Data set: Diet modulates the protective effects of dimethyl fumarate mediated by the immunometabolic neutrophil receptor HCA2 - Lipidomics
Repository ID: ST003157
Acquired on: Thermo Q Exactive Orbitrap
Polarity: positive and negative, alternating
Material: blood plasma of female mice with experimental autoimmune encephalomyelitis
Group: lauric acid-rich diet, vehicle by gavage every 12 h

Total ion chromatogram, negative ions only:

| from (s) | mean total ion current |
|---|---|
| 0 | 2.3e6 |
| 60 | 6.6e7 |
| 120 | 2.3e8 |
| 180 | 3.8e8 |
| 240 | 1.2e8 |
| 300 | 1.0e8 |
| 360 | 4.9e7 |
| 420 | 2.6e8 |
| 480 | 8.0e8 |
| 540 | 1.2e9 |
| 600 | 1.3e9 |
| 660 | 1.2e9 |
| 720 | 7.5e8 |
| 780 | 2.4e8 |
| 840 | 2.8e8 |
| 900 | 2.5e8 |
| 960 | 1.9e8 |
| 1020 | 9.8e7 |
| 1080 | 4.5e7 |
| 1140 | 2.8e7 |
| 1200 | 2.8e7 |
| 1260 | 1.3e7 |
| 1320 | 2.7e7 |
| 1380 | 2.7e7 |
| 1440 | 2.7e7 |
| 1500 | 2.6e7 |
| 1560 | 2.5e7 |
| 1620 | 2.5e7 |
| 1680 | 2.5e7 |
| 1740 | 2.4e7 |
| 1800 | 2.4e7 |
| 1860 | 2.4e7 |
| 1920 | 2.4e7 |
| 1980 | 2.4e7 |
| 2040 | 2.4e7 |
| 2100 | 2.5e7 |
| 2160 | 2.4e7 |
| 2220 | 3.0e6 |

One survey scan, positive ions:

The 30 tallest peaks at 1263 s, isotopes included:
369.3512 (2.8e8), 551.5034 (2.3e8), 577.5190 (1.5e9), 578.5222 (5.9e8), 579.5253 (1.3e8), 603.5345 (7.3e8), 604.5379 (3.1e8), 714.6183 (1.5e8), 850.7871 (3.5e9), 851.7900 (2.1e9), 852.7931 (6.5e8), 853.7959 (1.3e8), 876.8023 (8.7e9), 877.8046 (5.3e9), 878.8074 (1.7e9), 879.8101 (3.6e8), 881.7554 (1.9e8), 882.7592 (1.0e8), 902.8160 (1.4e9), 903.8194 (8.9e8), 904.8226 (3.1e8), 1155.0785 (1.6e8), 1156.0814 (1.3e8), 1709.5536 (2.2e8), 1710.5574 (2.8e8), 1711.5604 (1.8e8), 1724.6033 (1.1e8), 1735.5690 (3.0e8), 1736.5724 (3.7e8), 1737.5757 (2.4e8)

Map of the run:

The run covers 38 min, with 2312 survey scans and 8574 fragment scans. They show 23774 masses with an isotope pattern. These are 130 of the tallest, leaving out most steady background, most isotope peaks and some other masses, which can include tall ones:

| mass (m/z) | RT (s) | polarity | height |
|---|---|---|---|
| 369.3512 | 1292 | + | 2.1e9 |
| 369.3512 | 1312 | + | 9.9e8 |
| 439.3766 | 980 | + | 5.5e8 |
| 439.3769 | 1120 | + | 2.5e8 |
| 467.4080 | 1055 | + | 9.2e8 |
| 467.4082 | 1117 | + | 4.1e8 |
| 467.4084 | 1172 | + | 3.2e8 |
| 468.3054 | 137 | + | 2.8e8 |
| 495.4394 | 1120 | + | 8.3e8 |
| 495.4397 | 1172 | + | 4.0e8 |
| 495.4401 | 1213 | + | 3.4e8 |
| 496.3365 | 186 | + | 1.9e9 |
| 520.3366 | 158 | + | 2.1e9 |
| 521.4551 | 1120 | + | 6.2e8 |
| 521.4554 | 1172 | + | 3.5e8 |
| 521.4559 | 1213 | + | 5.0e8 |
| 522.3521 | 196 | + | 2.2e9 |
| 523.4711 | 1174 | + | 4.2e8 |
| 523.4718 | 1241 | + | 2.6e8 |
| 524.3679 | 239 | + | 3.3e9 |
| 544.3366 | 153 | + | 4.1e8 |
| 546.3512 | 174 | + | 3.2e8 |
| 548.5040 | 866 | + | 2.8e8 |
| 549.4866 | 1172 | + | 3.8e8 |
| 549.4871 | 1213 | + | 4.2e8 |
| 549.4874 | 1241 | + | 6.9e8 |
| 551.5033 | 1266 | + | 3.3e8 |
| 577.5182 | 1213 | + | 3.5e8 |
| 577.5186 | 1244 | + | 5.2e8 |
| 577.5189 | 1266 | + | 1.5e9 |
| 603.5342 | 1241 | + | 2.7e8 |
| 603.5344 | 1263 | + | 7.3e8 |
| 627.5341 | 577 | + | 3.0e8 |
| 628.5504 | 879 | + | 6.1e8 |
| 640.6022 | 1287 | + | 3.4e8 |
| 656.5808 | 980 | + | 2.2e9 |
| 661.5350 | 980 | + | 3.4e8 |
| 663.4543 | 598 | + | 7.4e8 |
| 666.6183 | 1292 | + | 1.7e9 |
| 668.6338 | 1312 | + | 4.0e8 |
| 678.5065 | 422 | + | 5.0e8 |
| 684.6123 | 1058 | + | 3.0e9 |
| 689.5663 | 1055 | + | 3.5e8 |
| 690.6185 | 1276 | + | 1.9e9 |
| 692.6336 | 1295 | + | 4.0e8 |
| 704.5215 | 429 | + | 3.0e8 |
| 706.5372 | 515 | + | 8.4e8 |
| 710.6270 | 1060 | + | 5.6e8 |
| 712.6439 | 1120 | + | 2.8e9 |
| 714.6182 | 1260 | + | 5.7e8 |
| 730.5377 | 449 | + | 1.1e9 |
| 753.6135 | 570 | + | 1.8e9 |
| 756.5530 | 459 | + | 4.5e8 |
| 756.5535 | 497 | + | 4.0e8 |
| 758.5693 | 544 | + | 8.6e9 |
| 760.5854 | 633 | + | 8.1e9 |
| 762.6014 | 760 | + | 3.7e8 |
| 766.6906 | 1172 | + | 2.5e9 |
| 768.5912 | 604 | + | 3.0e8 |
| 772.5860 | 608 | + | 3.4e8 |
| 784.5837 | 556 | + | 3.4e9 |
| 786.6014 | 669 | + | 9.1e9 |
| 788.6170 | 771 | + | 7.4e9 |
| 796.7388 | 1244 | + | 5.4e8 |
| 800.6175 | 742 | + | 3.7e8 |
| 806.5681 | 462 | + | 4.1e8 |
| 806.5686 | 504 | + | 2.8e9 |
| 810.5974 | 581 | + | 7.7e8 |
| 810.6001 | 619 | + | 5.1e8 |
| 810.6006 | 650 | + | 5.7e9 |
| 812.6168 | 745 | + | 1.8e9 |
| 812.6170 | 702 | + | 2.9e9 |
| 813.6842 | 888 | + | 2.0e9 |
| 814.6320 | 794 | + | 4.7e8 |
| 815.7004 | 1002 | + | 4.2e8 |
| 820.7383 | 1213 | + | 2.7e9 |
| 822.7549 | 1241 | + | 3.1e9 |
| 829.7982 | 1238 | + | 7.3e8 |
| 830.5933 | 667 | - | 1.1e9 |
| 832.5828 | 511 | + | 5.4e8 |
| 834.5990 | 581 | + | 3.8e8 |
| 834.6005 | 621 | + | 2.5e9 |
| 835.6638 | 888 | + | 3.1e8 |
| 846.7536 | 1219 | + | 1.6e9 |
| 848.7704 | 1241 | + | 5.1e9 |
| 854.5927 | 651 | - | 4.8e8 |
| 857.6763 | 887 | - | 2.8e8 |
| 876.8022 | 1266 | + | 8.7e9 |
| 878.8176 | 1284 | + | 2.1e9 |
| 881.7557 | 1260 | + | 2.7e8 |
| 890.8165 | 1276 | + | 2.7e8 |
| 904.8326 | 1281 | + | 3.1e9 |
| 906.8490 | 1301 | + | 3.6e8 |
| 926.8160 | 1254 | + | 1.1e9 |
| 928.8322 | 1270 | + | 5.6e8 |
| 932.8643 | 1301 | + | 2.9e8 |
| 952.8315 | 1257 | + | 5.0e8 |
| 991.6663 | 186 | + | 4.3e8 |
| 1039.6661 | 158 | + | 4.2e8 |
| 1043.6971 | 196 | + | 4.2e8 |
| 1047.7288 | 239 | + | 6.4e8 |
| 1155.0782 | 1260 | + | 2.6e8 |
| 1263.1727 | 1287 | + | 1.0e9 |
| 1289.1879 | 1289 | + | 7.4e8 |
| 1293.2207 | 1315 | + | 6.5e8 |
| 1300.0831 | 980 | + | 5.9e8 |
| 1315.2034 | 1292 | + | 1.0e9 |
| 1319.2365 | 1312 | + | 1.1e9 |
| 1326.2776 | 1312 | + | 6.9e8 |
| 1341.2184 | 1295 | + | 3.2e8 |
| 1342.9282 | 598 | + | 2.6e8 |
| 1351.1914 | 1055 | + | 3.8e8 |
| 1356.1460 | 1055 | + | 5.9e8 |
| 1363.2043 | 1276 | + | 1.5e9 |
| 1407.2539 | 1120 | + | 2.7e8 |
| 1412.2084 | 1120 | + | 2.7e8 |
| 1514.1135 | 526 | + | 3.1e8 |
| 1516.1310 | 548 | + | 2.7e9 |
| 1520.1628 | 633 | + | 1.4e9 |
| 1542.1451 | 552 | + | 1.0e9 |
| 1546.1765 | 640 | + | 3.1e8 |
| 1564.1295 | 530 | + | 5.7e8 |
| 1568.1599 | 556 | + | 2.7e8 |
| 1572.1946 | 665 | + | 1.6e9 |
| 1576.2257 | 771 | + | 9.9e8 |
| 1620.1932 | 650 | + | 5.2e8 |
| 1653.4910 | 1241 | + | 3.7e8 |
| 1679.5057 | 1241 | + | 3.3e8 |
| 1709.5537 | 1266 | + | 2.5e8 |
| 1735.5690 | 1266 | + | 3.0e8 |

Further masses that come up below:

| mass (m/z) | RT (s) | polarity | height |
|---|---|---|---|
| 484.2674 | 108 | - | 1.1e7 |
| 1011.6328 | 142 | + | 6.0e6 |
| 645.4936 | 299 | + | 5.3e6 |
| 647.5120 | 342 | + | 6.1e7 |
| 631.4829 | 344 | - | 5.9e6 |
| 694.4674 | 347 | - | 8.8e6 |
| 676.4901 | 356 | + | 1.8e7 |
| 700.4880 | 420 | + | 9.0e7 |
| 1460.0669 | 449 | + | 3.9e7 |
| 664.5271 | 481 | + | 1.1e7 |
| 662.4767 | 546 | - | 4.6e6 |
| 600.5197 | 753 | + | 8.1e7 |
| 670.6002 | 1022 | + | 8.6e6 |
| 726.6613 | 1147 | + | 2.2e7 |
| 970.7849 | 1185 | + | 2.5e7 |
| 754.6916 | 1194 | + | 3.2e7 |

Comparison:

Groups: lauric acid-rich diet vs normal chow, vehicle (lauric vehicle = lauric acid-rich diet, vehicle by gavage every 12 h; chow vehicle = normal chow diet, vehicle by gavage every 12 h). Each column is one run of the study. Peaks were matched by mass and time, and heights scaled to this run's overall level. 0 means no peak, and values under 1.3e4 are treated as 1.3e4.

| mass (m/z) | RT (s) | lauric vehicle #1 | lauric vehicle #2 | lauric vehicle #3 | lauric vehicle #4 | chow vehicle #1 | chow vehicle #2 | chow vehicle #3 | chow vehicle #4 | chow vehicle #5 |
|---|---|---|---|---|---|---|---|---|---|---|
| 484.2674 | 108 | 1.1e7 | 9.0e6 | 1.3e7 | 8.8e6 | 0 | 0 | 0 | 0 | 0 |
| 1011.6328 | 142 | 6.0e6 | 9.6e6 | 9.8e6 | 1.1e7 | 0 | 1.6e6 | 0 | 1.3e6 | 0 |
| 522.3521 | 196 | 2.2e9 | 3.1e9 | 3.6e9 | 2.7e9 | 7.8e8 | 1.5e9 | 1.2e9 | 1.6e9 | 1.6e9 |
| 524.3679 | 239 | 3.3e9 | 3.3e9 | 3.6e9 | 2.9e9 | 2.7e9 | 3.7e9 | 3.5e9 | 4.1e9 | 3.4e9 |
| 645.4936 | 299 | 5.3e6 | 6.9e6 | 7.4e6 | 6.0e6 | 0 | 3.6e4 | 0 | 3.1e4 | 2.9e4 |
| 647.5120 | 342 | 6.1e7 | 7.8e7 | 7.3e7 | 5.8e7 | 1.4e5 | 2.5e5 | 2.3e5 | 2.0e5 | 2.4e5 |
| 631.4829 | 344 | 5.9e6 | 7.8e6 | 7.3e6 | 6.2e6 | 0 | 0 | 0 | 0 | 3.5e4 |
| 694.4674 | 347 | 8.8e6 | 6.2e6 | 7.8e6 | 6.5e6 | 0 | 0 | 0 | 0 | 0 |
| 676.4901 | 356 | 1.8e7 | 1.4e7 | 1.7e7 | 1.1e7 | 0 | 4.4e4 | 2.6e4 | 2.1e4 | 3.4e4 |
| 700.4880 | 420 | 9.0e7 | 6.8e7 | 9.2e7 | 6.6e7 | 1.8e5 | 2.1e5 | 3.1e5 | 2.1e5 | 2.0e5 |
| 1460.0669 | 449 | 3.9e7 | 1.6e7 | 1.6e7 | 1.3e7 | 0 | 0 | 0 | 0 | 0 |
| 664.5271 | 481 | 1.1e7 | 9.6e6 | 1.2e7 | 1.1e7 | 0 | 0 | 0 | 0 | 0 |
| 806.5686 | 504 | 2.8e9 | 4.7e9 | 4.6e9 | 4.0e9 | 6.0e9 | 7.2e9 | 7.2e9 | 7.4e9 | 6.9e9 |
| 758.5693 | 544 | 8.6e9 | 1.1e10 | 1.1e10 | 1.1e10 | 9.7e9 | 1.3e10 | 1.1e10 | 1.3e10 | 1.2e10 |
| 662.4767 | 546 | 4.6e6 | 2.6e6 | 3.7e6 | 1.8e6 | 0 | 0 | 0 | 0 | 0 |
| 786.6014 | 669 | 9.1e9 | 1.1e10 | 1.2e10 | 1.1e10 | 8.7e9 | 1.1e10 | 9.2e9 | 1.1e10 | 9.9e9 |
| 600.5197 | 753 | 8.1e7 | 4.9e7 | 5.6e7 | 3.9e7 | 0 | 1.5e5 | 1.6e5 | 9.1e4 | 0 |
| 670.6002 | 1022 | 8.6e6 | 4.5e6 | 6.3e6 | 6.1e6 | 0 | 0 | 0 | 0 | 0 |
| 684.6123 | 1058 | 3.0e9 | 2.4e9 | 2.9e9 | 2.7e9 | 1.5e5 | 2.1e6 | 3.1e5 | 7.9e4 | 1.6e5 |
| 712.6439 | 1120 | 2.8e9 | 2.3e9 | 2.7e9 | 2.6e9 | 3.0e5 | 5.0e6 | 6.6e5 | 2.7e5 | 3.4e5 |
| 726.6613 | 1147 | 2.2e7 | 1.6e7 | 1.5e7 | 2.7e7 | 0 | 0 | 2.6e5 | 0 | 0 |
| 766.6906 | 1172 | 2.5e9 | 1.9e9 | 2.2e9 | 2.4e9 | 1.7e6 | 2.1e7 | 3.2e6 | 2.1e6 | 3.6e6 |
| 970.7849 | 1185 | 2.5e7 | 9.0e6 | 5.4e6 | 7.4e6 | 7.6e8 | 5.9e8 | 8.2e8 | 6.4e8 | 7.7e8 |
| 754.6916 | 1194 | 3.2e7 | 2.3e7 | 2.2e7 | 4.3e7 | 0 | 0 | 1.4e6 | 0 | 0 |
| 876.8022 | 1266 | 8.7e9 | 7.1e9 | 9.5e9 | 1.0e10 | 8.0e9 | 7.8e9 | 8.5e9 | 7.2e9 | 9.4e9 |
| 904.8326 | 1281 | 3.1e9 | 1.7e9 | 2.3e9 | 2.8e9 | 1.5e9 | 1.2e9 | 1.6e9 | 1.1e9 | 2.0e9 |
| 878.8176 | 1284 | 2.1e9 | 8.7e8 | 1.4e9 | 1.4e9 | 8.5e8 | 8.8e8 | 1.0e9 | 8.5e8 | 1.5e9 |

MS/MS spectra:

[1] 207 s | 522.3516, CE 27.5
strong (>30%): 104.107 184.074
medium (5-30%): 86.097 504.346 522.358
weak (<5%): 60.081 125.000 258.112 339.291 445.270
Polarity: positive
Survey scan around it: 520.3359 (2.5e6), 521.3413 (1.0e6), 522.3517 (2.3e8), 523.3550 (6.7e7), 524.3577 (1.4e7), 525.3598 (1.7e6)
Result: [M+H]+ of LPC 18:1, C26H52NO7P; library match, given at the level the spectrum supports. Compound class: lysophosphatidylcholine.
Assigned peaks: 522.358 = precursor; 504.346 = C26H51NO6P+ (H2O lost); 445.270 = C23H42O6P+; 339.291 = C21H39O3+ (C5H14NO4P lost); 184.074 = C5H15NO4P+; 104.107 = C5H14NO+; 86.097 = C5H12N+; 60.081 = C3H10N+

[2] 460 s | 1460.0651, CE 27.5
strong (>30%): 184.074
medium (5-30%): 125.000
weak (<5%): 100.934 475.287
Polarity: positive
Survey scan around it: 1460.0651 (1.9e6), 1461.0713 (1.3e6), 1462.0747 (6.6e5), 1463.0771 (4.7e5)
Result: [2M+H]+ of PC 32:2, C40H76NO8P. This ion alone may not settle the call. (p = 0.91).
Assigned peaks: 184.074 = C5H15NO4P+; 125.000 = C2H6O4P+

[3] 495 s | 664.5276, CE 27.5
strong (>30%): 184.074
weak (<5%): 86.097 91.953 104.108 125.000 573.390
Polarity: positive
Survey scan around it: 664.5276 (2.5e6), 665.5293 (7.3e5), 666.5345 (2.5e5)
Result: Level 3: PC O-28:0 | C36H74NO7P | [M+H]+. Only the total of carbons and double bonds is known.
Assigned peaks: 184.074 = C5H15NO4P+

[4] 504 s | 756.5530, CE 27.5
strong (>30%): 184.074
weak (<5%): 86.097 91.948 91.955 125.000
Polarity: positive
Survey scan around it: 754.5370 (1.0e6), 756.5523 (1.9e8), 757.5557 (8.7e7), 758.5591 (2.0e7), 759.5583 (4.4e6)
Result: Lipid: PC 34:3 (C42H78NO8P, [M+H]+). Only the total of carbons and double bonds is known.
Assigned peaks: 184.074 = C5H15NO4P+

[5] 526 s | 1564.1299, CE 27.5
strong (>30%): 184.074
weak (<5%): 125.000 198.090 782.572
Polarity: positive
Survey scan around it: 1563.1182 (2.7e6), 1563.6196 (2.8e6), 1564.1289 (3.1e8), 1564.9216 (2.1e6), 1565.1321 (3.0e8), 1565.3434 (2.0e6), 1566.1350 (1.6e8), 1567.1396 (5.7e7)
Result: Likely the lipid PC 36:4 (C44H80NO8P, [2M+H]+). This ion alone may not settle the call. (p = 0.84).
Assigned peaks: 184.074 = C5H15NO4P+

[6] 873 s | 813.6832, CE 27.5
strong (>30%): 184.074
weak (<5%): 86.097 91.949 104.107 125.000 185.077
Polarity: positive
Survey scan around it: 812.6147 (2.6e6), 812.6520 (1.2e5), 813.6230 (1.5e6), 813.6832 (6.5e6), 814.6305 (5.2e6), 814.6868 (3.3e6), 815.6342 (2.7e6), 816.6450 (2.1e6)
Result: sphingomyelin; SM 42:2;O2; C47H93N2O6P; [M+H]+.
Assigned peaks: 184.074 = C5H15NO4P+; 86.097 = C5H12N+

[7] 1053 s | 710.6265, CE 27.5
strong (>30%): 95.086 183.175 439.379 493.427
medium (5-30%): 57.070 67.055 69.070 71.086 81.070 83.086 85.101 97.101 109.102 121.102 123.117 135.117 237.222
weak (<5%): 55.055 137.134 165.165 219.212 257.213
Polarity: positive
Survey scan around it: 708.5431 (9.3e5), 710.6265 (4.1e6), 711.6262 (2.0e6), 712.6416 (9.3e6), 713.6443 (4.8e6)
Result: Level 3: TG 40:1 | C43H80O6 | [M+NH4]+. Sum composition; the individual chains are not resolved.
Assigned peaks: 493.427 = C31H57O4+; 439.379 = C27H51O4+; 237.222 = C16H29O+; 183.175 = C12H23O+; 135.117 = C10H15+; 123.117 = C9H15+; 121.102 = C9H13+; 109.102 = C8H13+; 97.101 = C7H13+; 95.086 = C7H11+; 85.101 = C6H13+; 83.086 = C6H11+; 81.070 = C6H9+; 71.086 = C5H11+; 69.070 = C5H9+; 67.055 = C5H7+; 57.070 = C4H9+

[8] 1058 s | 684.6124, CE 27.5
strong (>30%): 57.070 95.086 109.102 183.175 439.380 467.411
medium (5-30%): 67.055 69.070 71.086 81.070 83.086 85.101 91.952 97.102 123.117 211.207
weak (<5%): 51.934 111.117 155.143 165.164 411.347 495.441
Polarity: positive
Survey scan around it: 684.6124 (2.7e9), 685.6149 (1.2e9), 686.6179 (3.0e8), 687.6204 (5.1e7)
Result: triacylglycerol; TG 38:0; C41H78O6; [M+NH4]+. Only the total of carbons and double bonds is known.
Assigned peaks: 495.441 = C31H59O4+ (C10H23NO2 lost); 467.411 = C29H55O4+; 439.380 = C27H51O4+; 411.347 = C25H47O4+; 211.207 = C14H27O+; 183.175 = C12H23O+; 165.164 = C12H21+; 123.117 = C9H15+; 111.117 = C8H15+; 109.102 = C8H13+; 97.102 = C7H13+; 95.086 = C7H11+; 85.101 = C6H13+; 83.086 = C6H11+; 81.070 = C6H9+; 71.086 = C5H11+; 69.070 = C5H9+; 67.055 = C5H7+; 57.070 = C4H9+

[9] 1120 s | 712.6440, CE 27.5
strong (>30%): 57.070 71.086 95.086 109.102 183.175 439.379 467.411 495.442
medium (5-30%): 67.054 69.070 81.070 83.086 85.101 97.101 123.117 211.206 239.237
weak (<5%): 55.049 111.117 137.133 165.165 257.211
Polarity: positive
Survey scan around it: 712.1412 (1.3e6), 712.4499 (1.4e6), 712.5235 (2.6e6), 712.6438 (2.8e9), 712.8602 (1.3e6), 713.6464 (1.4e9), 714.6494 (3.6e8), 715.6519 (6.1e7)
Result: [M+NH4]+ of TG 40:0, C43H82O6 (rule-based lipid annotation).
Assigned peaks: 495.442 = C31H59O4+; 467.411 = C29H55O4+; 439.379 = C27H51O4+; 239.237 = C16H31O+; 211.206 = C14H27O+; 183.175 = C12H23O+; 165.165 = C12H21+; 137.133 = C10H17+; 123.117 = C9H15+; 111.117 = C8H15+; 109.102 = C8H13+; 97.101 = C7H13+; 95.086 = C7H11+; 85.101 = C6H13+; 83.086 = C6H11+; 81.070 = C6H9+; 71.086 = C5H11+; 69.070 = C5H9+; 67.054 = C5H7+; 57.070 = C4H9+

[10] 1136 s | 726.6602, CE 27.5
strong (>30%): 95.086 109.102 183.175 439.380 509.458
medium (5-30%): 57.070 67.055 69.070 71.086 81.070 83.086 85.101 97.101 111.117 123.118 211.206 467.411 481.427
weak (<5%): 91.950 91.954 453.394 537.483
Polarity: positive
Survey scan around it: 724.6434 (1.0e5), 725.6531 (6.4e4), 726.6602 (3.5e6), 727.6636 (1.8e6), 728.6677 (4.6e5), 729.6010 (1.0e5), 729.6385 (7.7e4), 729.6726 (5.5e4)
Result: [M+NH4]+ of TG 41:0, C44H84O6 (rule-based lipid annotation).
Assigned peaks: 509.458 = C32H61O4+; 481.427 = C30H57O4+; 467.411 = C29H55O4+; 439.380 = C27H51O4+; 211.206 = C14H27O+; 183.175 = C12H23O+; 123.118 = C9H15+; 111.117 = C8H15+; 109.102 = C8H13+; 97.101 = C7H13+; 95.086 = C7H11+; 85.101 = C6H13+; 83.086 = C6H11+; 81.070 = C6H9+; 71.086 = C5H11+; 69.070 = C5H9+; 67.055 = C5H7+; 57.070 = C4H9+

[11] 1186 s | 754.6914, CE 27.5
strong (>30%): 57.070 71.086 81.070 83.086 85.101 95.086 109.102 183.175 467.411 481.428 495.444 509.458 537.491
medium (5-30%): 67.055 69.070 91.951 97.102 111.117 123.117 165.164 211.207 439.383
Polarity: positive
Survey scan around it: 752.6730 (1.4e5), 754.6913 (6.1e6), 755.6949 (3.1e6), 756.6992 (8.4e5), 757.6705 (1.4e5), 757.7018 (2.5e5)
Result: [M+NH4]+ of TG 43:0, C46H88O6 (rule-based lipid annotation). Only the total of carbons and double bonds is known.
Assigned peaks: 537.491 = C34H65O4+; 509.458 = C32H61O4+; 495.444 = C31H59O4+; 481.428 = C30H57O4+; 467.411 = C29H55O4+; 439.383 = C27H51O4+; 211.207 = C14H27O+; 183.175 = C12H23O+; 165.164 = C12H21+; 123.117 = C9H15+; 111.117 = C8H15+; 109.102 = C8H13+; 97.102 = C7H13+; 95.086 = C7H11+; 85.101 = C6H13+; 83.086 = C6H11+; 81.070 = C6H9+; 71.086 = C5H11+; 69.070 = C5H9+; 67.055 = C5H7+; 57.070 = C4H9+

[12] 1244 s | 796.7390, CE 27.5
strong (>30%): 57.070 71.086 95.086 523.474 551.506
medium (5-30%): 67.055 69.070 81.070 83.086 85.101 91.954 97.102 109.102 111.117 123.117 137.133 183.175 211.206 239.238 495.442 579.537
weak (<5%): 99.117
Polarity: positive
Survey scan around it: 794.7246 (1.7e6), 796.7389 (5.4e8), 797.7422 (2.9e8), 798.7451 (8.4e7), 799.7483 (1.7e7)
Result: Level 3: TG 46:0 | C49H94O6 | [M+NH4]+.
Assigned peaks: 579.537 = C37H71O4+; 551.506 = C35H67O4+; 523.474 = C33H63O4+; 495.442 = C31H59O4+; 239.238 = C16H31O+; 211.206 = C14H27O+; 183.175 = C12H23O+; 137.133 = C10H17+; 123.117 = C9H15+; 111.117 = C8H15+; 109.102 = C8H13+; 97.102 = C7H13+; 95.086 = C7H11+; 85.101 = C6H13+; 83.086 = C6H11+; 81.070 = C6H9+; 71.086 = C5H11+; 69.070 = C5H9+; 67.055 = C5H7+; 57.070 = C4H9+

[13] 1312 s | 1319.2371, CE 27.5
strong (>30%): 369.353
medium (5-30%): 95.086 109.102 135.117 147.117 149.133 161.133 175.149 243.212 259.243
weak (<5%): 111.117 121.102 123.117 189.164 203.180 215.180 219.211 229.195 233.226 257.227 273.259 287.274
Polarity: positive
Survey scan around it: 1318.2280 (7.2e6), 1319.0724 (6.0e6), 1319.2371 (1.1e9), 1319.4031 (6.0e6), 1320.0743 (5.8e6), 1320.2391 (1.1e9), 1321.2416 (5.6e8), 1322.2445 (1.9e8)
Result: Likely the lipid CE 18:1 (C45H78O2, [2M+NH4]+). This ion alone may not settle the call. (p = 0.74).
Assigned peaks: 369.353 = C27H45+; 259.243 = C19H31+; 243.212 = C18H27+; 215.180 = C16H23+; 203.180 = C15H23+; 189.164 = C14H21+; 175.149 = C13H19+; 161.133 = C12H17+; 149.133 = C11H17+; 147.117 = C11H15+; 135.117 = C10H15+; 109.102 = C8H13+; 95.086 = C7H11+

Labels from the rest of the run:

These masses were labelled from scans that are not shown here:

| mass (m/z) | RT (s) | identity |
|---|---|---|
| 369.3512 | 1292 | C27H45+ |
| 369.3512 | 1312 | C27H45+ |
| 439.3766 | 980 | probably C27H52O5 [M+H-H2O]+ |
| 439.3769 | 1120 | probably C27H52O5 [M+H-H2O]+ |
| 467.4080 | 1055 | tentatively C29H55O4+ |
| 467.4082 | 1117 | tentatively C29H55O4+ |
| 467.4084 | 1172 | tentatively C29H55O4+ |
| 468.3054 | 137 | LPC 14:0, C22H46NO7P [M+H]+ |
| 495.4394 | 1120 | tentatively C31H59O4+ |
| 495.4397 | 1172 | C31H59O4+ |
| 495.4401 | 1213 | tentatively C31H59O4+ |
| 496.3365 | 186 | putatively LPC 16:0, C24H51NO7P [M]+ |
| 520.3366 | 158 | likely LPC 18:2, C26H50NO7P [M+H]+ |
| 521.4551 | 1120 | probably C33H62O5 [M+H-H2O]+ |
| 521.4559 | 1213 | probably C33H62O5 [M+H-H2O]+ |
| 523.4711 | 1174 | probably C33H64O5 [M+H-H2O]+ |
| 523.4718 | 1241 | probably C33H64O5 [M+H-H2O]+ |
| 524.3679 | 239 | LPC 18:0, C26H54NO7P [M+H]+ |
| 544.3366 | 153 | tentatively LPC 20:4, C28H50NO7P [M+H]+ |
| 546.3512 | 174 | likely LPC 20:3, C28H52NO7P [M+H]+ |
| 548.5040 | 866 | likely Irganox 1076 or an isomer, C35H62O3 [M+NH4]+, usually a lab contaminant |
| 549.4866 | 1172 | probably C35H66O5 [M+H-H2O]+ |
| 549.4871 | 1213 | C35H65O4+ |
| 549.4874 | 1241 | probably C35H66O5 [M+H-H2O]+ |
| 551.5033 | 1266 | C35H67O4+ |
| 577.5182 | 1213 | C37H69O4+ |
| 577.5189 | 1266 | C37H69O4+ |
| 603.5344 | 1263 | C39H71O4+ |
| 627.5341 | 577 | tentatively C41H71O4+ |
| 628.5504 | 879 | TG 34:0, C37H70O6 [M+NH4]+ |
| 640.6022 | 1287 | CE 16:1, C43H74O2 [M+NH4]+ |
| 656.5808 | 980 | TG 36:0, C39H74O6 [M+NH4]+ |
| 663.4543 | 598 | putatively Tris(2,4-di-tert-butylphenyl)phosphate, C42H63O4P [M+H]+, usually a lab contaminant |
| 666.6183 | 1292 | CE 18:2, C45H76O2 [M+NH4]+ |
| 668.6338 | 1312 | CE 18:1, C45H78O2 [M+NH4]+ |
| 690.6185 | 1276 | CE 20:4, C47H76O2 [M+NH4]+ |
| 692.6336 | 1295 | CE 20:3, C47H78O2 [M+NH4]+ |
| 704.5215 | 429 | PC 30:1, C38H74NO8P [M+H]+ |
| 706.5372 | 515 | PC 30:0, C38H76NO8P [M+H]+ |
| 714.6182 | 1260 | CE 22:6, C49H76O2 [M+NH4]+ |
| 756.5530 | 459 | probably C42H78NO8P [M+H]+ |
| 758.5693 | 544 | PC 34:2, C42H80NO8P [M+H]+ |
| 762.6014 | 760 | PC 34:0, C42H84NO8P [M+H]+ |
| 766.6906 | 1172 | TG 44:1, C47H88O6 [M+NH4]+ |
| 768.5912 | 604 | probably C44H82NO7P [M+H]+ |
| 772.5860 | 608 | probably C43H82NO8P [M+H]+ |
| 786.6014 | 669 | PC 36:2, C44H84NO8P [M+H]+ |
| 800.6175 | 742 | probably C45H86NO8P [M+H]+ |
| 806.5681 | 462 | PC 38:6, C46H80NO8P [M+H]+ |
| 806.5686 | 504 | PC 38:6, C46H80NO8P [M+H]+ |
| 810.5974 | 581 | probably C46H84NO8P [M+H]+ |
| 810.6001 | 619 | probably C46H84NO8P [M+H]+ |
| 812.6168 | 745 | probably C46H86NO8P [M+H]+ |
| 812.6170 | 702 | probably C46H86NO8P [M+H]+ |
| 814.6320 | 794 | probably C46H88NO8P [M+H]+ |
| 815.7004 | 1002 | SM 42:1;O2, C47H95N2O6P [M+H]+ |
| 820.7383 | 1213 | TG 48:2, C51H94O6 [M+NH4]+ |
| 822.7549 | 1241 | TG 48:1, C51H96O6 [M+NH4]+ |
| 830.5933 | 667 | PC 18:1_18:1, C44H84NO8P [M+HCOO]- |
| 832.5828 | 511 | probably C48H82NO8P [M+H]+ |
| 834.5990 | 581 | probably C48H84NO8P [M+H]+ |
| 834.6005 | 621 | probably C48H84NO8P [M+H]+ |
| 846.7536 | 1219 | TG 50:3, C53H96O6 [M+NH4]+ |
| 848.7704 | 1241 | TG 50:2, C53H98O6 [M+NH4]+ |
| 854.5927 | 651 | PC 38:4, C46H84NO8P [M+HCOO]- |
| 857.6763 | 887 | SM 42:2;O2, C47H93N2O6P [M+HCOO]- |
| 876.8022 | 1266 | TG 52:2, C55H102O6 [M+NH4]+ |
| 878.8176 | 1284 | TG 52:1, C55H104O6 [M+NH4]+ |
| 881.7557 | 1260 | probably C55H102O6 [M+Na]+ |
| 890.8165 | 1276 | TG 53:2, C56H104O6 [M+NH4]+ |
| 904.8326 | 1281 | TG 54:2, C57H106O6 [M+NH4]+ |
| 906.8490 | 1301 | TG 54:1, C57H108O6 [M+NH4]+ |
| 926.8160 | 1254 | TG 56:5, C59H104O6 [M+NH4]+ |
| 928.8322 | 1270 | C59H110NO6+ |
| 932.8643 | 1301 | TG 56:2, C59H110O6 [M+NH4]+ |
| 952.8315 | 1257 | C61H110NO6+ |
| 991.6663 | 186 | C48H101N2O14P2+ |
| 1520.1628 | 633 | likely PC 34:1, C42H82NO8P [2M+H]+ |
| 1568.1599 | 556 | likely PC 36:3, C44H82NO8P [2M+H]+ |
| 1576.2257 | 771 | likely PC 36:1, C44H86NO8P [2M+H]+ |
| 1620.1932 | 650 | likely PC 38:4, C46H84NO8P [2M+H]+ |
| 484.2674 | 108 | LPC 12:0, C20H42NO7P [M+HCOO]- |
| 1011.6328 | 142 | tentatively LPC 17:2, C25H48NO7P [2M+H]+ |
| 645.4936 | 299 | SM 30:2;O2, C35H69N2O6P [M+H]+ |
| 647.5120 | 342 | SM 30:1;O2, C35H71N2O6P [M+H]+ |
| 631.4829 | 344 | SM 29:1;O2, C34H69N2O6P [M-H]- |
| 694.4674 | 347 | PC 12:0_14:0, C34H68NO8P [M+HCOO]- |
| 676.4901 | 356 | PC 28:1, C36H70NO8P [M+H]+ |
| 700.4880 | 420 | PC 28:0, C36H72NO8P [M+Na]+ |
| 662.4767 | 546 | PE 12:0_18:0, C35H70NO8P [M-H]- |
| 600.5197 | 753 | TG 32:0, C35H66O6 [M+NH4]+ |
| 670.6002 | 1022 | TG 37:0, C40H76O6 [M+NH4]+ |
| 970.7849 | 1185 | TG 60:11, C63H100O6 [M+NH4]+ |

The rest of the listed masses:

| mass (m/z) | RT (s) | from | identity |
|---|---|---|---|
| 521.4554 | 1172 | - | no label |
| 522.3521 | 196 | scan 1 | putatively LPC 18:1, C26H52NO7P [M+H]+ |
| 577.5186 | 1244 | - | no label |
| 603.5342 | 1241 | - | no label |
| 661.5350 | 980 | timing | probably [M+Na]+ of the molecule that gives 656.5808 (TG 36:0) |
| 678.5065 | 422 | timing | probably [M+H]+ of the molecule that gives 700.4880 (PC 28:0) |
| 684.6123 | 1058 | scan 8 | TG 38:0, C41H78O6 [M+NH4]+ |
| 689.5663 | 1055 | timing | probably [M+Na]+ of the molecule that gives 684.6123 (TG 38:0) |
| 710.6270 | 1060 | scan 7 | TG 40:1, C43H80O6 [M+NH4]+ |
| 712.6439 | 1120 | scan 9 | TG 40:0, C43H82O6 [M+NH4]+ |
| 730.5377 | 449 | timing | probably [M+H]+ of the molecule that gives 1460.0669 (likely PC 32:2) |
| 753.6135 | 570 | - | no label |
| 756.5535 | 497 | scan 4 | PC 34:3, C42H78NO8P [M+H]+ |
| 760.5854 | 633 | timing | probably [M+H]+ of the molecule that gives 1520.1628 (likely PC 34:1) |
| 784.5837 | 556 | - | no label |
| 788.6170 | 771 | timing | probably [M+H]+ of the molecule that gives 1576.2257 (likely PC 36:1) |
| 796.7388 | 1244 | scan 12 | TG 46:0, C49H94O6 [M+NH4]+ |
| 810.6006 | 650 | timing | probably [M+H]+ of the molecule that gives 1620.1932 (likely PC 38:4) |
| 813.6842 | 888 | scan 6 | SM 42:2;O2, C47H93N2O6P [M+H]+ |
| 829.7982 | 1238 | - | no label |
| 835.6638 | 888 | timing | probably [M+Na]+ of the molecule that gives 813.6842 (SM 42:2;O2) |
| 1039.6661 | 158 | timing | probably [2M+H]+ of the molecule that gives 520.3366 (likely LPC 18:2) |
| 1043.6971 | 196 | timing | probably [2M+H]+ of the molecule that gives 522.3521 (putatively LPC 18:1) |
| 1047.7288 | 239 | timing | probably [2M+H]+ of the molecule that gives 524.3679 (LPC 18:0) |
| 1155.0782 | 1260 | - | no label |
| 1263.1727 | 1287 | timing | probably [2M+NH4]+ of the molecule that gives 640.6022 (CE 16:1) |
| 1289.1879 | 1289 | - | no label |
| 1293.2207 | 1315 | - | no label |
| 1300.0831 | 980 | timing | probably [2M+Na]+ of the molecule that gives 656.5808 (TG 36:0) |
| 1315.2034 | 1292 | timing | probably [2M+NH4]+ of the molecule that gives 666.6183 (CE 18:2) |
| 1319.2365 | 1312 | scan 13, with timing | probably [2M+NH4]+ of the molecule that gives 668.6338 (CE 18:1) |
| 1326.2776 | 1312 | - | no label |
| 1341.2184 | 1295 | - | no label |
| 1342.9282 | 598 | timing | probably [2M+NH4]+ of the molecule that gives 663.4543 (putatively Tris(2,4-di-tert-butylphenyl)phosphate), usually a lab contaminant |
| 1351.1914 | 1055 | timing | probably [2M+NH4]+ of the molecule that gives 684.6123 (TG 38:0) |
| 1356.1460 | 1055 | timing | probably [2M+Na]+ of the molecule that gives 684.6123 (TG 38:0) |
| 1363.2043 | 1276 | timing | probably [2M+NH4]+ of the molecule that gives 690.6185 (CE 20:4) |
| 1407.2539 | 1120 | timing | probably [2M+NH4]+ of the molecule that gives 712.6439 (TG 40:0) |
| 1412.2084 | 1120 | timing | probably [2M+Na]+ of the molecule that gives 712.6439 (TG 40:0) |
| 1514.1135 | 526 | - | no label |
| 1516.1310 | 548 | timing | probably [2M+H]+ of the molecule that gives 758.5693 (PC 34:2) |
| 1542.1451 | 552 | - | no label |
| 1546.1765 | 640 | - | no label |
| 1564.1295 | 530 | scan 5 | likely PC 36:4, C44H80NO8P [2M+H]+ |
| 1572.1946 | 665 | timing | probably [2M+H]+ of the molecule that gives 786.6014 (PC 36:2) |
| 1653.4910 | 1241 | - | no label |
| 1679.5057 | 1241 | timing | probably [2M+NH4]+ of the molecule that gives 848.7704 (TG 50:2) |
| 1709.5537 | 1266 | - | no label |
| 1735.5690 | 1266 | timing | probably [2M+NH4]+ of the molecule that gives 876.8022 (TG 52:2) |
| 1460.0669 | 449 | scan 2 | likely PC 32:2, C40H76NO8P [2M+H]+ |
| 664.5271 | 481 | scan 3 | PC O-28:0, C36H74NO7P [M+H]+ |
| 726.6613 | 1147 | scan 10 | TG 41:0, C44H84O6 [M+NH4]+ |
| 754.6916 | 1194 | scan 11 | TG 43:0, C46H88O6 [M+NH4]+ |

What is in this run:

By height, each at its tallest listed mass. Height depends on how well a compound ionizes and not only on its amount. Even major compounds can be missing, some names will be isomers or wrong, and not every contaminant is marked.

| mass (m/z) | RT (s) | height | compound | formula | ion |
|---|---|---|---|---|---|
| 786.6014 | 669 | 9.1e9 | PC 36:2 | C44H84NO8P | [M+H]+ |
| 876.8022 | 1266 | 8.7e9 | TG 52:2 | C55H102O6 | [M+NH4]+ |
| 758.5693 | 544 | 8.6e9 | PC 34:2 | C42H80NO8P | [M+H]+ |
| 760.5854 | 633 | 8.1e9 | likely PC 34:1 | C42H82NO8P | probably [M+H]+ |
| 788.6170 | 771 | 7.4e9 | likely PC 36:1 | C44H86NO8P | probably [M+H]+ |
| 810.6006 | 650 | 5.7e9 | likely PC 38:4 | C46H84NO8P | probably [M+H]+ |
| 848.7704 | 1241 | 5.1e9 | TG 50:2 | C53H98O6 | [M+NH4]+ |
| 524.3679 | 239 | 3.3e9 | LPC 18:0 | C26H54NO7P | [M+H]+ |
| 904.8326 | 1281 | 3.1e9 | TG 54:2 | C57H106O6 | [M+NH4]+ |
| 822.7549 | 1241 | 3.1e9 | TG 48:1 | C51H96O6 | [M+NH4]+ |
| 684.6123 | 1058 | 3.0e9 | TG 38:0 | C41H78O6 | [M+NH4]+ |
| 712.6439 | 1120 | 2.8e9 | TG 40:0 | C43H82O6 | [M+NH4]+ |
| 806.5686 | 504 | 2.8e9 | PC 38:6 | C46H80NO8P | [M+H]+ |
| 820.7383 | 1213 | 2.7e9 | TG 48:2 | C51H94O6 | [M+NH4]+ |
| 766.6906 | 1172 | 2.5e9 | TG 44:1 | C47H88O6 | [M+NH4]+ |
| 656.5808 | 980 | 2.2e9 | TG 36:0 | C39H74O6 | [M+NH4]+ |
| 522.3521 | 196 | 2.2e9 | putatively LPC 18:1 | C26H52NO7P | [M+H]+ |
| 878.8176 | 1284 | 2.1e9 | TG 52:1 | C55H104O6 | [M+NH4]+ |
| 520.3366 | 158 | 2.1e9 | likely LPC 18:2 | C26H50NO7P | [M+H]+ |
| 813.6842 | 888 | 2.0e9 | SM 42:2;O2 | C47H93N2O6P | [M+H]+ |
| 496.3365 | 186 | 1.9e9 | putatively LPC 16:0 | C24H51NO7P | [M]+ |
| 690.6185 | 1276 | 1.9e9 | CE 20:4 | C47H76O2 | [M+NH4]+ |
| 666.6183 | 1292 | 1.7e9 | CE 18:2 | C45H76O2 | [M+NH4]+ |
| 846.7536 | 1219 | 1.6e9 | TG 50:3 | C53H96O6 | [M+NH4]+ |
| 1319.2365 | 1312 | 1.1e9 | CE 18:1 | C45H78O2 | probably [2M+NH4]+ |
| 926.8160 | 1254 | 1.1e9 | TG 56:5 | C59H104O6 | [M+NH4]+ |
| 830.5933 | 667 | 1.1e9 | PC 18:1_18:1 | C44H84NO8P | [M+HCOO]- |
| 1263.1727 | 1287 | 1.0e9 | CE 16:1 | C43H74O2 | probably [2M+NH4]+ |
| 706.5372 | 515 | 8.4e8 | PC 30:0 | C38H76NO8P | [M+H]+ |
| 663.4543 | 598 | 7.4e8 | putatively Tris(2,4-di-tert-butylphenyl)phosphate, usually a lab contaminant | C42H63O4P | [M+H]+ |
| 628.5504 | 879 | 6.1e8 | TG 34:0 | C37H70O6 | [M+NH4]+ |
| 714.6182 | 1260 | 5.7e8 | CE 22:6 | C49H76O2 | [M+NH4]+ |
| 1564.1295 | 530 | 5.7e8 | likely PC 36:4 | C44H80NO8P | [2M+H]+ |
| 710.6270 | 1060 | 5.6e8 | TG 40:1 | C43H80O6 | [M+NH4]+ |
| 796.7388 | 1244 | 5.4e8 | TG 46:0 | C49H94O6 | [M+NH4]+ |
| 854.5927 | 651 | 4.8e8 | PC 38:4 | C46H84NO8P | [M+HCOO]- |
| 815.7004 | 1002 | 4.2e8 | SM 42:1;O2 | C47H95N2O6P | [M+H]+ |
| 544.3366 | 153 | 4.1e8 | tentatively LPC 20:4 | C28H50NO7P | [M+H]+ |
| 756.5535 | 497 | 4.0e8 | PC 34:3 | C42H78NO8P | [M+H]+ |
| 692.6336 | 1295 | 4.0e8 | CE 20:3 | C47H78O2 | [M+NH4]+ |
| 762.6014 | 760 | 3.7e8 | PC 34:0 | C42H84NO8P | [M+H]+ |

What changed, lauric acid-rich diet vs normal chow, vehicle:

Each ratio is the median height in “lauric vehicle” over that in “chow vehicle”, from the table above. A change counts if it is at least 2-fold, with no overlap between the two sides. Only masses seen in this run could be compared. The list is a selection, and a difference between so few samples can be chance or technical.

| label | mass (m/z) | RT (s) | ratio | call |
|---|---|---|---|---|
| TG 38:0, C41H78O6 [M+NH4]+ | 684.6123 | 1058 | 18000 | higher in lauric vehicle |
| TG 40:0, C43H82O6 [M+NH4]+ | 712.6439 | 1120 | 7800 | higher in lauric vehicle |
| TG 43:0, C46H88O6 [M+NH4]+ | 754.6916 | 1194 | over 2100 | higher in lauric vehicle |
| TG 41:0, C44H84O6 [M+NH4]+ | 726.6613 | 1147 | over 1500 | higher in lauric vehicle |
| likely PC 32:2, C40H76NO8P [2M+H]+ | 1460.0669 | 449 | over 1200 | higher in lauric vehicle, not detected in chow vehicle |
| PC O-28:0, C36H74NO7P [M+H]+ | 664.5271 | 481 | over 850 | higher in lauric vehicle, not detected in chow vehicle |
| LPC 12:0, C20H42NO7P [M+HCOO]- | 484.2674 | 108 | over 770 | higher in lauric vehicle, not detected in chow vehicle |
| tentatively LPC 17:2, C25H48NO7P [2M+H]+ | 1011.6328 | 142 | over 750 | higher in lauric vehicle |
| TG 44:1, C47H88O6 [M+NH4]+ | 766.6906 | 1172 | 720 | higher in lauric vehicle |
| PC 28:1, C36H70NO8P [M+H]+ | 676.4901 | 356 | 600 | higher in lauric vehicle |
| TG 32:0, C35H66O6 [M+NH4]+ | 600.5197 | 753 | 580 | higher in lauric vehicle |
| PC 12:0_14:0, C34H68NO8P [M+HCOO]- | 694.4674 | 347 | over 550 | higher in lauric vehicle, not detected in chow vehicle |
| SM 29:1;O2, C34H69N2O6P [M-H]- | 631.4829 | 344 | over 520 | higher in lauric vehicle |
| TG 37:0, C40H76O6 [M+NH4]+ | 670.6002 | 1022 | over 480 | higher in lauric vehicle, not detected in chow vehicle |
| PC 28:0, C36H72NO8P [M+Na]+ | 700.4880 | 420 | 380 | higher in lauric vehicle |
| SM 30:1;O2, C35H71N2O6P [M+H]+ | 647.5120 | 342 | 290 | higher in lauric vehicle |
| PE 12:0_18:0, C35H70NO8P [M-H]- | 662.4767 | 546 | over 240 | higher in lauric vehicle, not detected in chow vehicle |
| SM 30:2;O2, C35H69N2O6P [M+H]+ | 645.4936 | 299 | 220 | higher in lauric vehicle |
| putatively LPC 18:1, C26H52NO7P [M+H]+ | 522.3521 | 196 | 1.9 | no clear change |
| TG 54:2, C57H106O6 [M+NH4]+ | 904.8326 | 1281 | 1.7 | no clear change |
| TG 52:1, C55H104O6 [M+NH4]+ | 878.8176 | 1284 | 1.6 | no clear change |
| TG 52:2, C55H102O6 [M+NH4]+ | 876.8022 | 1266 | 1.1 | no clear change |
| PC 36:2, C44H84NO8P [M+H]+ | 786.6014 | 669 | 1.1 | no clear change |
| LPC 18:0, C26H54NO7P [M+H]+ | 524.3679 | 239 | 0.94 | no clear change |
| PC 34:2, C42H80NO8P [M+H]+ | 758.5693 | 544 | 0.92 | no clear change |
| PC 38:6, C46H80NO8P [M+H]+ | 806.5686 | 504 | 0.6 | no clear change |
| TG 60:11, C63H100O6 [M+NH4]+ | 970.7849 | 1185 | 0.011 | lower in lauric vehicle |

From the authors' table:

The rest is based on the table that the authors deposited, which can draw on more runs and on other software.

Title: Plasma lipids of female EAE mice on a lauric acid-rich diet versus normal chow

Female mice were fed either a lauric acid-rich diet or normal chow for two weeks. They were then immunised with MOG35-55 in complete Freund's adjuvant plus pertussis toxin to induce experimental autoimmune encephalomyelitis, a model of multiple sclerosis. Both groups received vehicle by gavage every 12 hours, as controls for dimethyl fumarate treatment, and plasma was collected at day 28 for LC-MS/MS lipidomics.

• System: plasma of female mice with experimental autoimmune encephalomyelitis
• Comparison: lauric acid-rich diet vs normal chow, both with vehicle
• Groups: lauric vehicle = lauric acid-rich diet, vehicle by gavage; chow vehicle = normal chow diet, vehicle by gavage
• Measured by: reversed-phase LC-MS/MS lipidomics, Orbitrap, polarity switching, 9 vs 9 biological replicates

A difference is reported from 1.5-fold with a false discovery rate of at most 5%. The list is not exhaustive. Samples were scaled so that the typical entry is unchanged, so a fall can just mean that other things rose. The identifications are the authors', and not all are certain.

Of 646 compounds compared, 222 were higher and 148 lower in “lauric vehicle” than in “chow vehicle”.

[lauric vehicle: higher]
Name	Factor	Consistent replicates
TG 36:0	5600×	9/9
TG 38:0	4200×	9/9
TG 40:0	2000×	9/9
LPC 12:0	980×	9/9
TG 34:0	980×	9/9
PC 26:0	800×	9/9
TG 42:0	680×	9/9
PC 12:0_12:0	470×	9/9
TG 42:2	390×	9/9
TG 42:1	350×	9/9
PC 28:0	320×	9/9
TG 38:1	260×	9/9
PC 28:1	240×	9/9
PE 30:0	240×	9/9
TG 44:1	220×	9/9
TG 46:6	220×	9/9
TG 32:0	220×	9/9
TG 48:6	210×	9/9
TG 39:0	200×	9/9
TG 44:0	190×	9/9
PC 32:4	170×	9/9
SM 30:1;O2	150×	9/9
TG 40:2	140×	9/9
TG 37:0	130×	9/9
SM 30:0;O2	110×	9/9
SM 30:2;O2	110×	9/9
PC 30:2	100×	9/9
HexCer 18:0;O3/14:0;O	99×	9/9
TG 46:5	85×	9/9
TG 46:1	84×	9/9
PC 27:0	67×	9/9
TG 41:1	65×	9/9
TG 44:2	55×	9/9
SM 28:1;O2	52×	9/9
PI 12:0_16:0	48×	9/9
PC 30:1	47×	9/9
TG 35:0	46×	9/9
SM 28:0;O2	43×	9/9
SM 29:1;O2	42×	9/9
PI 16:0_14:1	36×	9/9
TG O-46:0	34×	9/9
PC 26:1	33×	9/9
TG 46:0	31×	9/9
HexCer 18:1;O2/14:0	30×	9/9
TG 40:3	30×	9/9
HexCer 18:0;O3/12:0;O	28×	9/9
PC 22:0	28×	9/9
PC 29:1	27×	9/9
LNAPE 22:2	27×	9/9
PI 16:0_20:3	25×	9/9
PI 18:0_20:2	25×	9/9
PC 28:2	25×	9/9
Cer 18:0;O3/14:0;O	22×	9/9
TG 41:0	20×	9/9
PC O-28:0	20×	9/9
PC 34:6	19×	9/9
TG 43:0	18×	9/9
PI 14:0_20:4	18×	9/9
CE 14:0	17×	9/9
LNAPE 28:0	17×	9/9
TG 48:1	16×	9/9
PC 29:0	16×	9/9
TG O-48:1	16×	9/9
SM 32:0;O2	15×	9/9
PI 14:0_16:0	15×	9/9
PI 18:0_20:3	15×	9/9
PI 18:1_20:3	14×	9/9
PC 30:0	14×	9/9
Cer 18:1;O2/14:0	14×	9/9
PC O-26:0	14×	9/9
PC 16:0_20:3	13×	9/9
TG 44:3	13×	9/9
TG 46:3	13×	9/9
PE 14:0_20:4	13×	9/9
PE 32:1	12×	9/9
CAR 12:0	12×	9/9
PI 14:0_18:2	12×	9/9
PC 20:0_20:3	12×	9/9
SM 31:1;O2	11×	9/9
TG 43:1	11×	9/9
PI 32:1	11×	9/9
LPC 10:0	11×	9/9
TG O-48:0	11×	9/9
PG 14:0_16:0	11×	9/9
LPC 14:1	10×	9/9
LNAPE 32:0	10×	9/9
PC 32:3	9.8×	9/9
PI 18:0_22:5	9.3×	9/9
TG 45:1	9.3×	9/9
LPC 14:0	9.2×	9/9
TG 41:2	9.1×	9/9
PS 38:6	9×	9/9
PC 34:4	8.2×	9/9
CE 24:3	8.2×	9/9
PC 32:1	7.9×	9/9
SM 32:1;O2	7.8×	9/9
TG 12:0_16:0_22:6	7.6×	9/9
PE 32:2	7.4×	9/9
PE 30:1	7.3×	9/9
LPC 22:3	7.2×	9/9
LPI 20:3	7×	9/9
TG 47:5	6.9×	9/9
SM 32:2;O2	6.9×	9/9
PC 20:4_22:5	6.7×	9/9
TG 43:2	6.4×	9/9
PC 40:5	6.3×	9/9
PC 22:5_22:6	6.2×	9/9
PC 32:2	6.1×	9/9
PC 31:1	6.1×	9/9
TG 47:1	6×	9/9
PI 34:1	5.5×	9/9
PC 18:0_22:3	5.5×	9/9
PE 16:1_18:1	5.4×	9/9
PE O-16:1_20:3	5.3×	9/9
LPI 18:1	5.1×	9/9
LPC 24:3	5.1×	9/9
PE 40:5	5×	9/9
TG 45:2	5×	9/9
LNAPE 34:2	4.9×	9/9
LNAPE 16:1/N-18:0	4.9×	9/9
PC O-16:0_20:3	4.8×	9/9
PC 18:0_18:1	4.7×	9/9
PG 18:1_18:1	4.7×	9/9
LPC 22:5	4.6×	9/9
LNAPE 42:5	4.6×	9/9
PC 18:1_22:5	4.6×	9/9
PC 16:0_22:4	4.6×	9/9
PC O-30:0	4.4×	9/9
PC 38:1	4.4×	9/9
PI 18:0_18:1	4.3×	9/9
PC 38:2	4.2×	9/9
PC O-36:6	4.1×	9/9
PC 34:5	4.1×	9/9
PI 18:1_18:1	4×	9/9
PG 14:0_18:1	3.9×	9/9
LNAPE 20:1/N-20:0	3.8×	9/9
PC O-34:4	3.8×	9/9
PC 20:2_22:5	3.6×	9/9
Cer 18:0;O3/22:1	3.4×	9/9
PE 16:0_22:5	3.4×	9/9
Cer 18:0;O2/23:0	3.4×	9/9
PC 18:1_18:1	3.3×	9/9
LPE 22:5	3.3×	9/9
LNAPE 18:1/N-20:0	3.3×	9/9
TG O-50:1	3.2×	9/9
PC 37:1	3.1×	9/9
PI 16:0_16:0	3.1×	8/9
TG 66:2	3.1×	9/9
HexCer 18:1;O2/22:1	3.1×	9/9
TG O-50:0	2.9×	9/9
LPC 16:1	2.8×	8/9
TG 64:1	2.8×	9/9
Cer 18:0;O3/16:0	2.8×	9/9
PC 39:1	2.8×	9/9
PC O-18:0_20:3	2.7×	9/9
SL 17:0;O/16:1	2.7×	8/9
TG 68:2	2.7×	9/9
PC O-18:1_22:5	2.6×	9/9
TG 70:2	2.6×	9/9
Cer 18:1;O2/16:0	2.6×	9/9
TG 64:2	2.5×	8/9
LNAPE 18:1/20:1	2.5×	9/9
LPC 20:3/0:0	2.5×	9/9
PC O-32:2	2.4×	9/9
PC 42:2	2.4×	9/9
Cer 18:0;O3/20:0	2.4×	9/9
SM 32:1;O3	2.4×	9/9
LPC 20:2	2.4×	8/9
HexCer 18:1;O2/16:0	2.3×	9/9
TG 47:2	2.3×	8/9
CAR 14:0	2.3×	9/9
NAPE 22:5_18:0	2.3×	9/9
PC 16:0_22:5	2.3×	9/9
TG 48:0	2.3×	9/9
PE 34:1	2.2×	9/9
PC O-41:1	2.2×	9/9
Cer 18:0;O3/24:0	2.2×	9/9
PC 41:5	2.2×	9/9
PC 18:1_22:0	2.2×	9/9
Cer 18:0;O2/16:0	2.2×	9/9
LNAPE 20:2/N-20:0	2.1×	9/9
Cer 18:0;O2/24:0	2.1×	9/9
PC 35:1	2.1×	9/9
HexCer 18:1;O2/23:0	2.1×	9/9
PC O-39:3	2×	9/9
LNAPE 18:1/21:0	2×	9/9
LPC 21:1	2×	9/9
PC 24:0_18:1	2×	9/9
TG 49:1	2×	8/9
PC O-20:0_22:5	1.9×	9/9
PC 38:3	1.9×	9/9
Cer 18:0;O3/16:0;O	1.9×	9/9
PE 18:0_18:1	1.9×	9/9
TG 14:0_16:0_22:6	1.9×	8/9
PC 39:2	1.9×	9/9
PC 39:3	1.8×	9/9
Cer 18:0;O3/21:0	1.8×	9/9
Cer 18:0;O3/24:1;O	1.8×	9/9
PC 16:0_18:3	1.8×	9/9
PC 33:1	1.8×	9/9
Cer 20:0;O3/24:0	1.8×	9/9
TG 60:1	1.8×	8/9
PC 20:1_22:5	1.8×	9/9
Cer 18:0;O2/24:1	1.8×	9/9
Cer 18:1;O2/20:0	1.8×	9/9
PG 20:4_22:5	1.7×	8/9
Cer 18:0;O3/22:0	1.7×	9/9
HexCer 18:0;O3/16:0	1.7×	9/9
HexCer 18:1;O2/24:1	1.7×	9/9
Cer 18:0;O2/22:0	1.7×	8/9
LPC 17:1	1.7×	8/9
Cer 18:0;O3/24:0;O	1.7×	9/9
HexCer 18:0;O3/24:0	1.6×	9/9
PC O-38:1	1.6×	8/9
HexCer 18:1;O2/24:2	1.6×	9/9
Cer 18:0;O3/23:0;O	1.6×	9/9
TG 50:2	1.6×	9/9
PC 18:0_22:4	1.6×	9/9
HexCer 18:0;O3/23:0	1.6×	9/9
PC 34:1	1.5×	9/9
PC O-16:0_22:5	1.5×	9/9
HexCer 18:1;O2/20:0	1.5×	9/9

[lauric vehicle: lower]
Metabolite	Factor	Consistent replicates
TG 62:14	880×	9/9
TG 58:12	700×	9/9
TG 64:13	340×	9/9
TG 64:14	310×	9/9
TG 62:13	290×	9/9
TG 18:2_18:3_18:3	150×	9/9
TG 58:10	150×	9/9
SE 28:1/22:6	54×	9/9
TG 56:9	50×	9/9
TG 64:16	38×	9/9
TG 56:10	35×	9/9
SE 28:1/20:4	35×	9/9
PE O-18:3_18:2	24×	9/9
TG 64:12	22×	9/9
TG O-56:4	21×	9/9
CE 24:5	17×	9/9
TG O-22:1_18:1_18:2	16×	9/9
PC O-44:8	15×	9/9
TG 57:8	14×	9/9
PC O-42:8	14×	9/9
TG 18:2_18:2_23:0	13×	9/9
TG 62:11	12×	9/9
TG 51:5	12×	9/9
TG 52:6	11×	9/9
TG 60:10	11×	9/9
PC O-40:9	11×	9/9
TG 54:8	9.6×	9/9
ST 28:1;O;S	9.4×	9/9
TG 57:9	9.4×	9/9
PI 18:2_18:2	9×	9/9
TG 68:5	8.4×	9/9
PE O-19:0_18:2	8.1×	9/9
CE 24:4	8×	9/9
TG 58:8	7.6×	9/9
TG 64:11	7.5×	9/9
SE 28:2/20:4	7.4×	9/9
PC O-18:2_20:4	7.4×	9/9
TG 51:4	7.4×	9/9
SE 29:1/20:4	7.3×	9/9
TG 54:7	6.9×	9/9
ST 29:1;O;S	6.6×	9/9
TG 68:6	6.6×	9/9
SE 28:1/18:1	6.4×	9/9
TG 16:0_18:2_20:4	6.4×	9/9
TG 67:4	6.4×	9/9
PC O-20:2_20:4	6.3×	9/9
PC 17:0_22:6	6.3×	9/9
ST 28:2;O;S	6×	9/9
TG O-18:0_16:0_18:2	6×	8/9
TG 52:5	5.8×	9/9
PE O-20:1_22:6	5.8×	9/9
FA 18:2	5.7×	9/9
TG 53:5	5.6×	9/9
TG 60:4	5.6×	9/9
TG 70:5	5.6×	9/9
TG 62:10	5.6×	9/9
PE O-38:4	5.6×	9/9
TG 62:4	5.6×	9/9
PG 18:2_18:2	5.4×	9/9
TG 17:1_18:2_18:2	5.4×	9/9
TG 66:5	5.4×	9/9
PE O-16:0_18:2	5.3×	9/9
PE O-18:1_22:6	5.2×	9/9
CL 18:2_18:2_18:2_18:2	5.2×	9/9
PC O-22:2_20:4	5×	9/9
TG 61:3	4.9×	9/9
TG 16:0_18:1_22:6	4.8×	9/9
TG 70:6	4.8×	9/9
TG 60:3	4.8×	9/9
TG O-58:3	4.6×	9/9
SE 29:1/18:2	4.6×	9/9
PE O-20:1_20:4	4.5×	9/9
PI 18:2_20:4	4.5×	9/9
CAR 16:2	4.4×	9/9
CAR 14:2	4.4×	9/9
SE 28:1/20:3	4.4×	9/9
LNAPE 40:6	4.3×	9/9
TG 62:8	4.3×	9/9
PI 17:0_20:4	4.2×	9/9
TG 18:1_18:2_23:0	4.2×	9/9
TG 55:6	4.1×	9/9
TG 60:8	4.1×	9/9
TG O-54:2	4.1×	8/9
PC 20:4_24:4	3.9×	9/9
PE O-18:0_22:4	3.9×	9/9
TG 53:4	3.8×	9/9
PI 18:1_18:2	3.8×	9/9
LPC O-24:2	3.7×	9/9
PE O-18:1_18:2	3.7×	9/9
PC O-35:2	3.7×	9/9
TG 57:7	3.6×	9/9
PC 37:4	3.6×	9/9
DLCL 18:2_18:2	3.6×	9/9
PE 38:6	3.6×	9/9
PE 40:4	3.6×	9/9
TG 60:9	3.5×	9/9
PC O-18:0_18:2	3.5×	9/9
SM 41:3;2O	3.4×	9/9
PC 37:6	3.4×	9/9
PE O-22:2_22:6	3.4×	9/9
CE 20:5	3.3×	9/9
LNAPE 42:6	3.3×	9/9
TG 64:4	3.2×	9/9
TG 57:3	3.2×	9/9
PE 17:0_18:2	3.2×	9/9
PC O-36:5	3.2×	9/9
TG 66:4	3.1×	9/9
PE 40:6	3.1×	9/9
TG 50:1	3.1×	9/9
PE O-16:1_22:6	3.1×	9/9
PC O-22:0_20:4	3×	9/9
PG 18:2_20:4	3×	9/9
PC O-36:0	3×	9/9
PC O-44:4	2.9×	9/9
TG O-60:2	2.9×	8/9
TG 59:7	2.9×	9/9
TG 51:3	2.9×	9/9
PE O-16:1_18:2	2.9×	9/9
PC 39:7	2.9×	9/9
PE O-18:2_18:2	2.8×	9/9
TG 59:5	2.8×	9/9
PG 20:4_20:4	2.7×	9/9
PC O-38:2	2.7×	9/9
TG 64:10	2.7×	9/9
LPE 17:0	2.7×	9/9
PC O-34:2	2.6×	9/9
PC O-18:0_22:6	2.6×	9/9
CE 17:0	2.6×	9/9
TG 58:7	2.6×	9/9
PC 20:2_20:4	2.6×	9/9
PE O-18:1_20:4	2.6×	9/9
TG O-56:2	2.5×	8/9
PC O-34:3	2.5×	9/9
SM 42:3;2O	2.5×	9/9
TG 68:4	2.5×	9/9
PC 41:6	2.5×	9/9
PC 20:4_22:4	2.5×	9/9
PC O-42:6	2.5×	9/9
TG 59:2	2.4×	9/9
TG 57:2	2.4×	9/9
PE O-18:1_22:4	2.3×	9/9
PC 41:7	2.3×	9/9
PC O-40:7	2.3×	9/9
PC 16:0_22:6	2.3×	9/9
TG 54:4	2.3×	9/9
TG 60:7	2.2×	9/9
PE O-18:0_16:0	2.2×	9/9
TG O-56:1	2.2×	8/9

The lipids that rise are mostly built from short saturated chains such as lauric (12:0) and myristic (14:0) acid. Examples are TG 36:0, TG 38:0, LPC 12:0 and PC 12:0_12:0, which matches the diet's main fat. The lipids that fall are mainly very polyunsaturated triglycerides and sterol esters, which probably reflect fatty acids and plant sterols supplied by chow; the same pattern is seen in lauric-fed mice given dimethyl fumarate.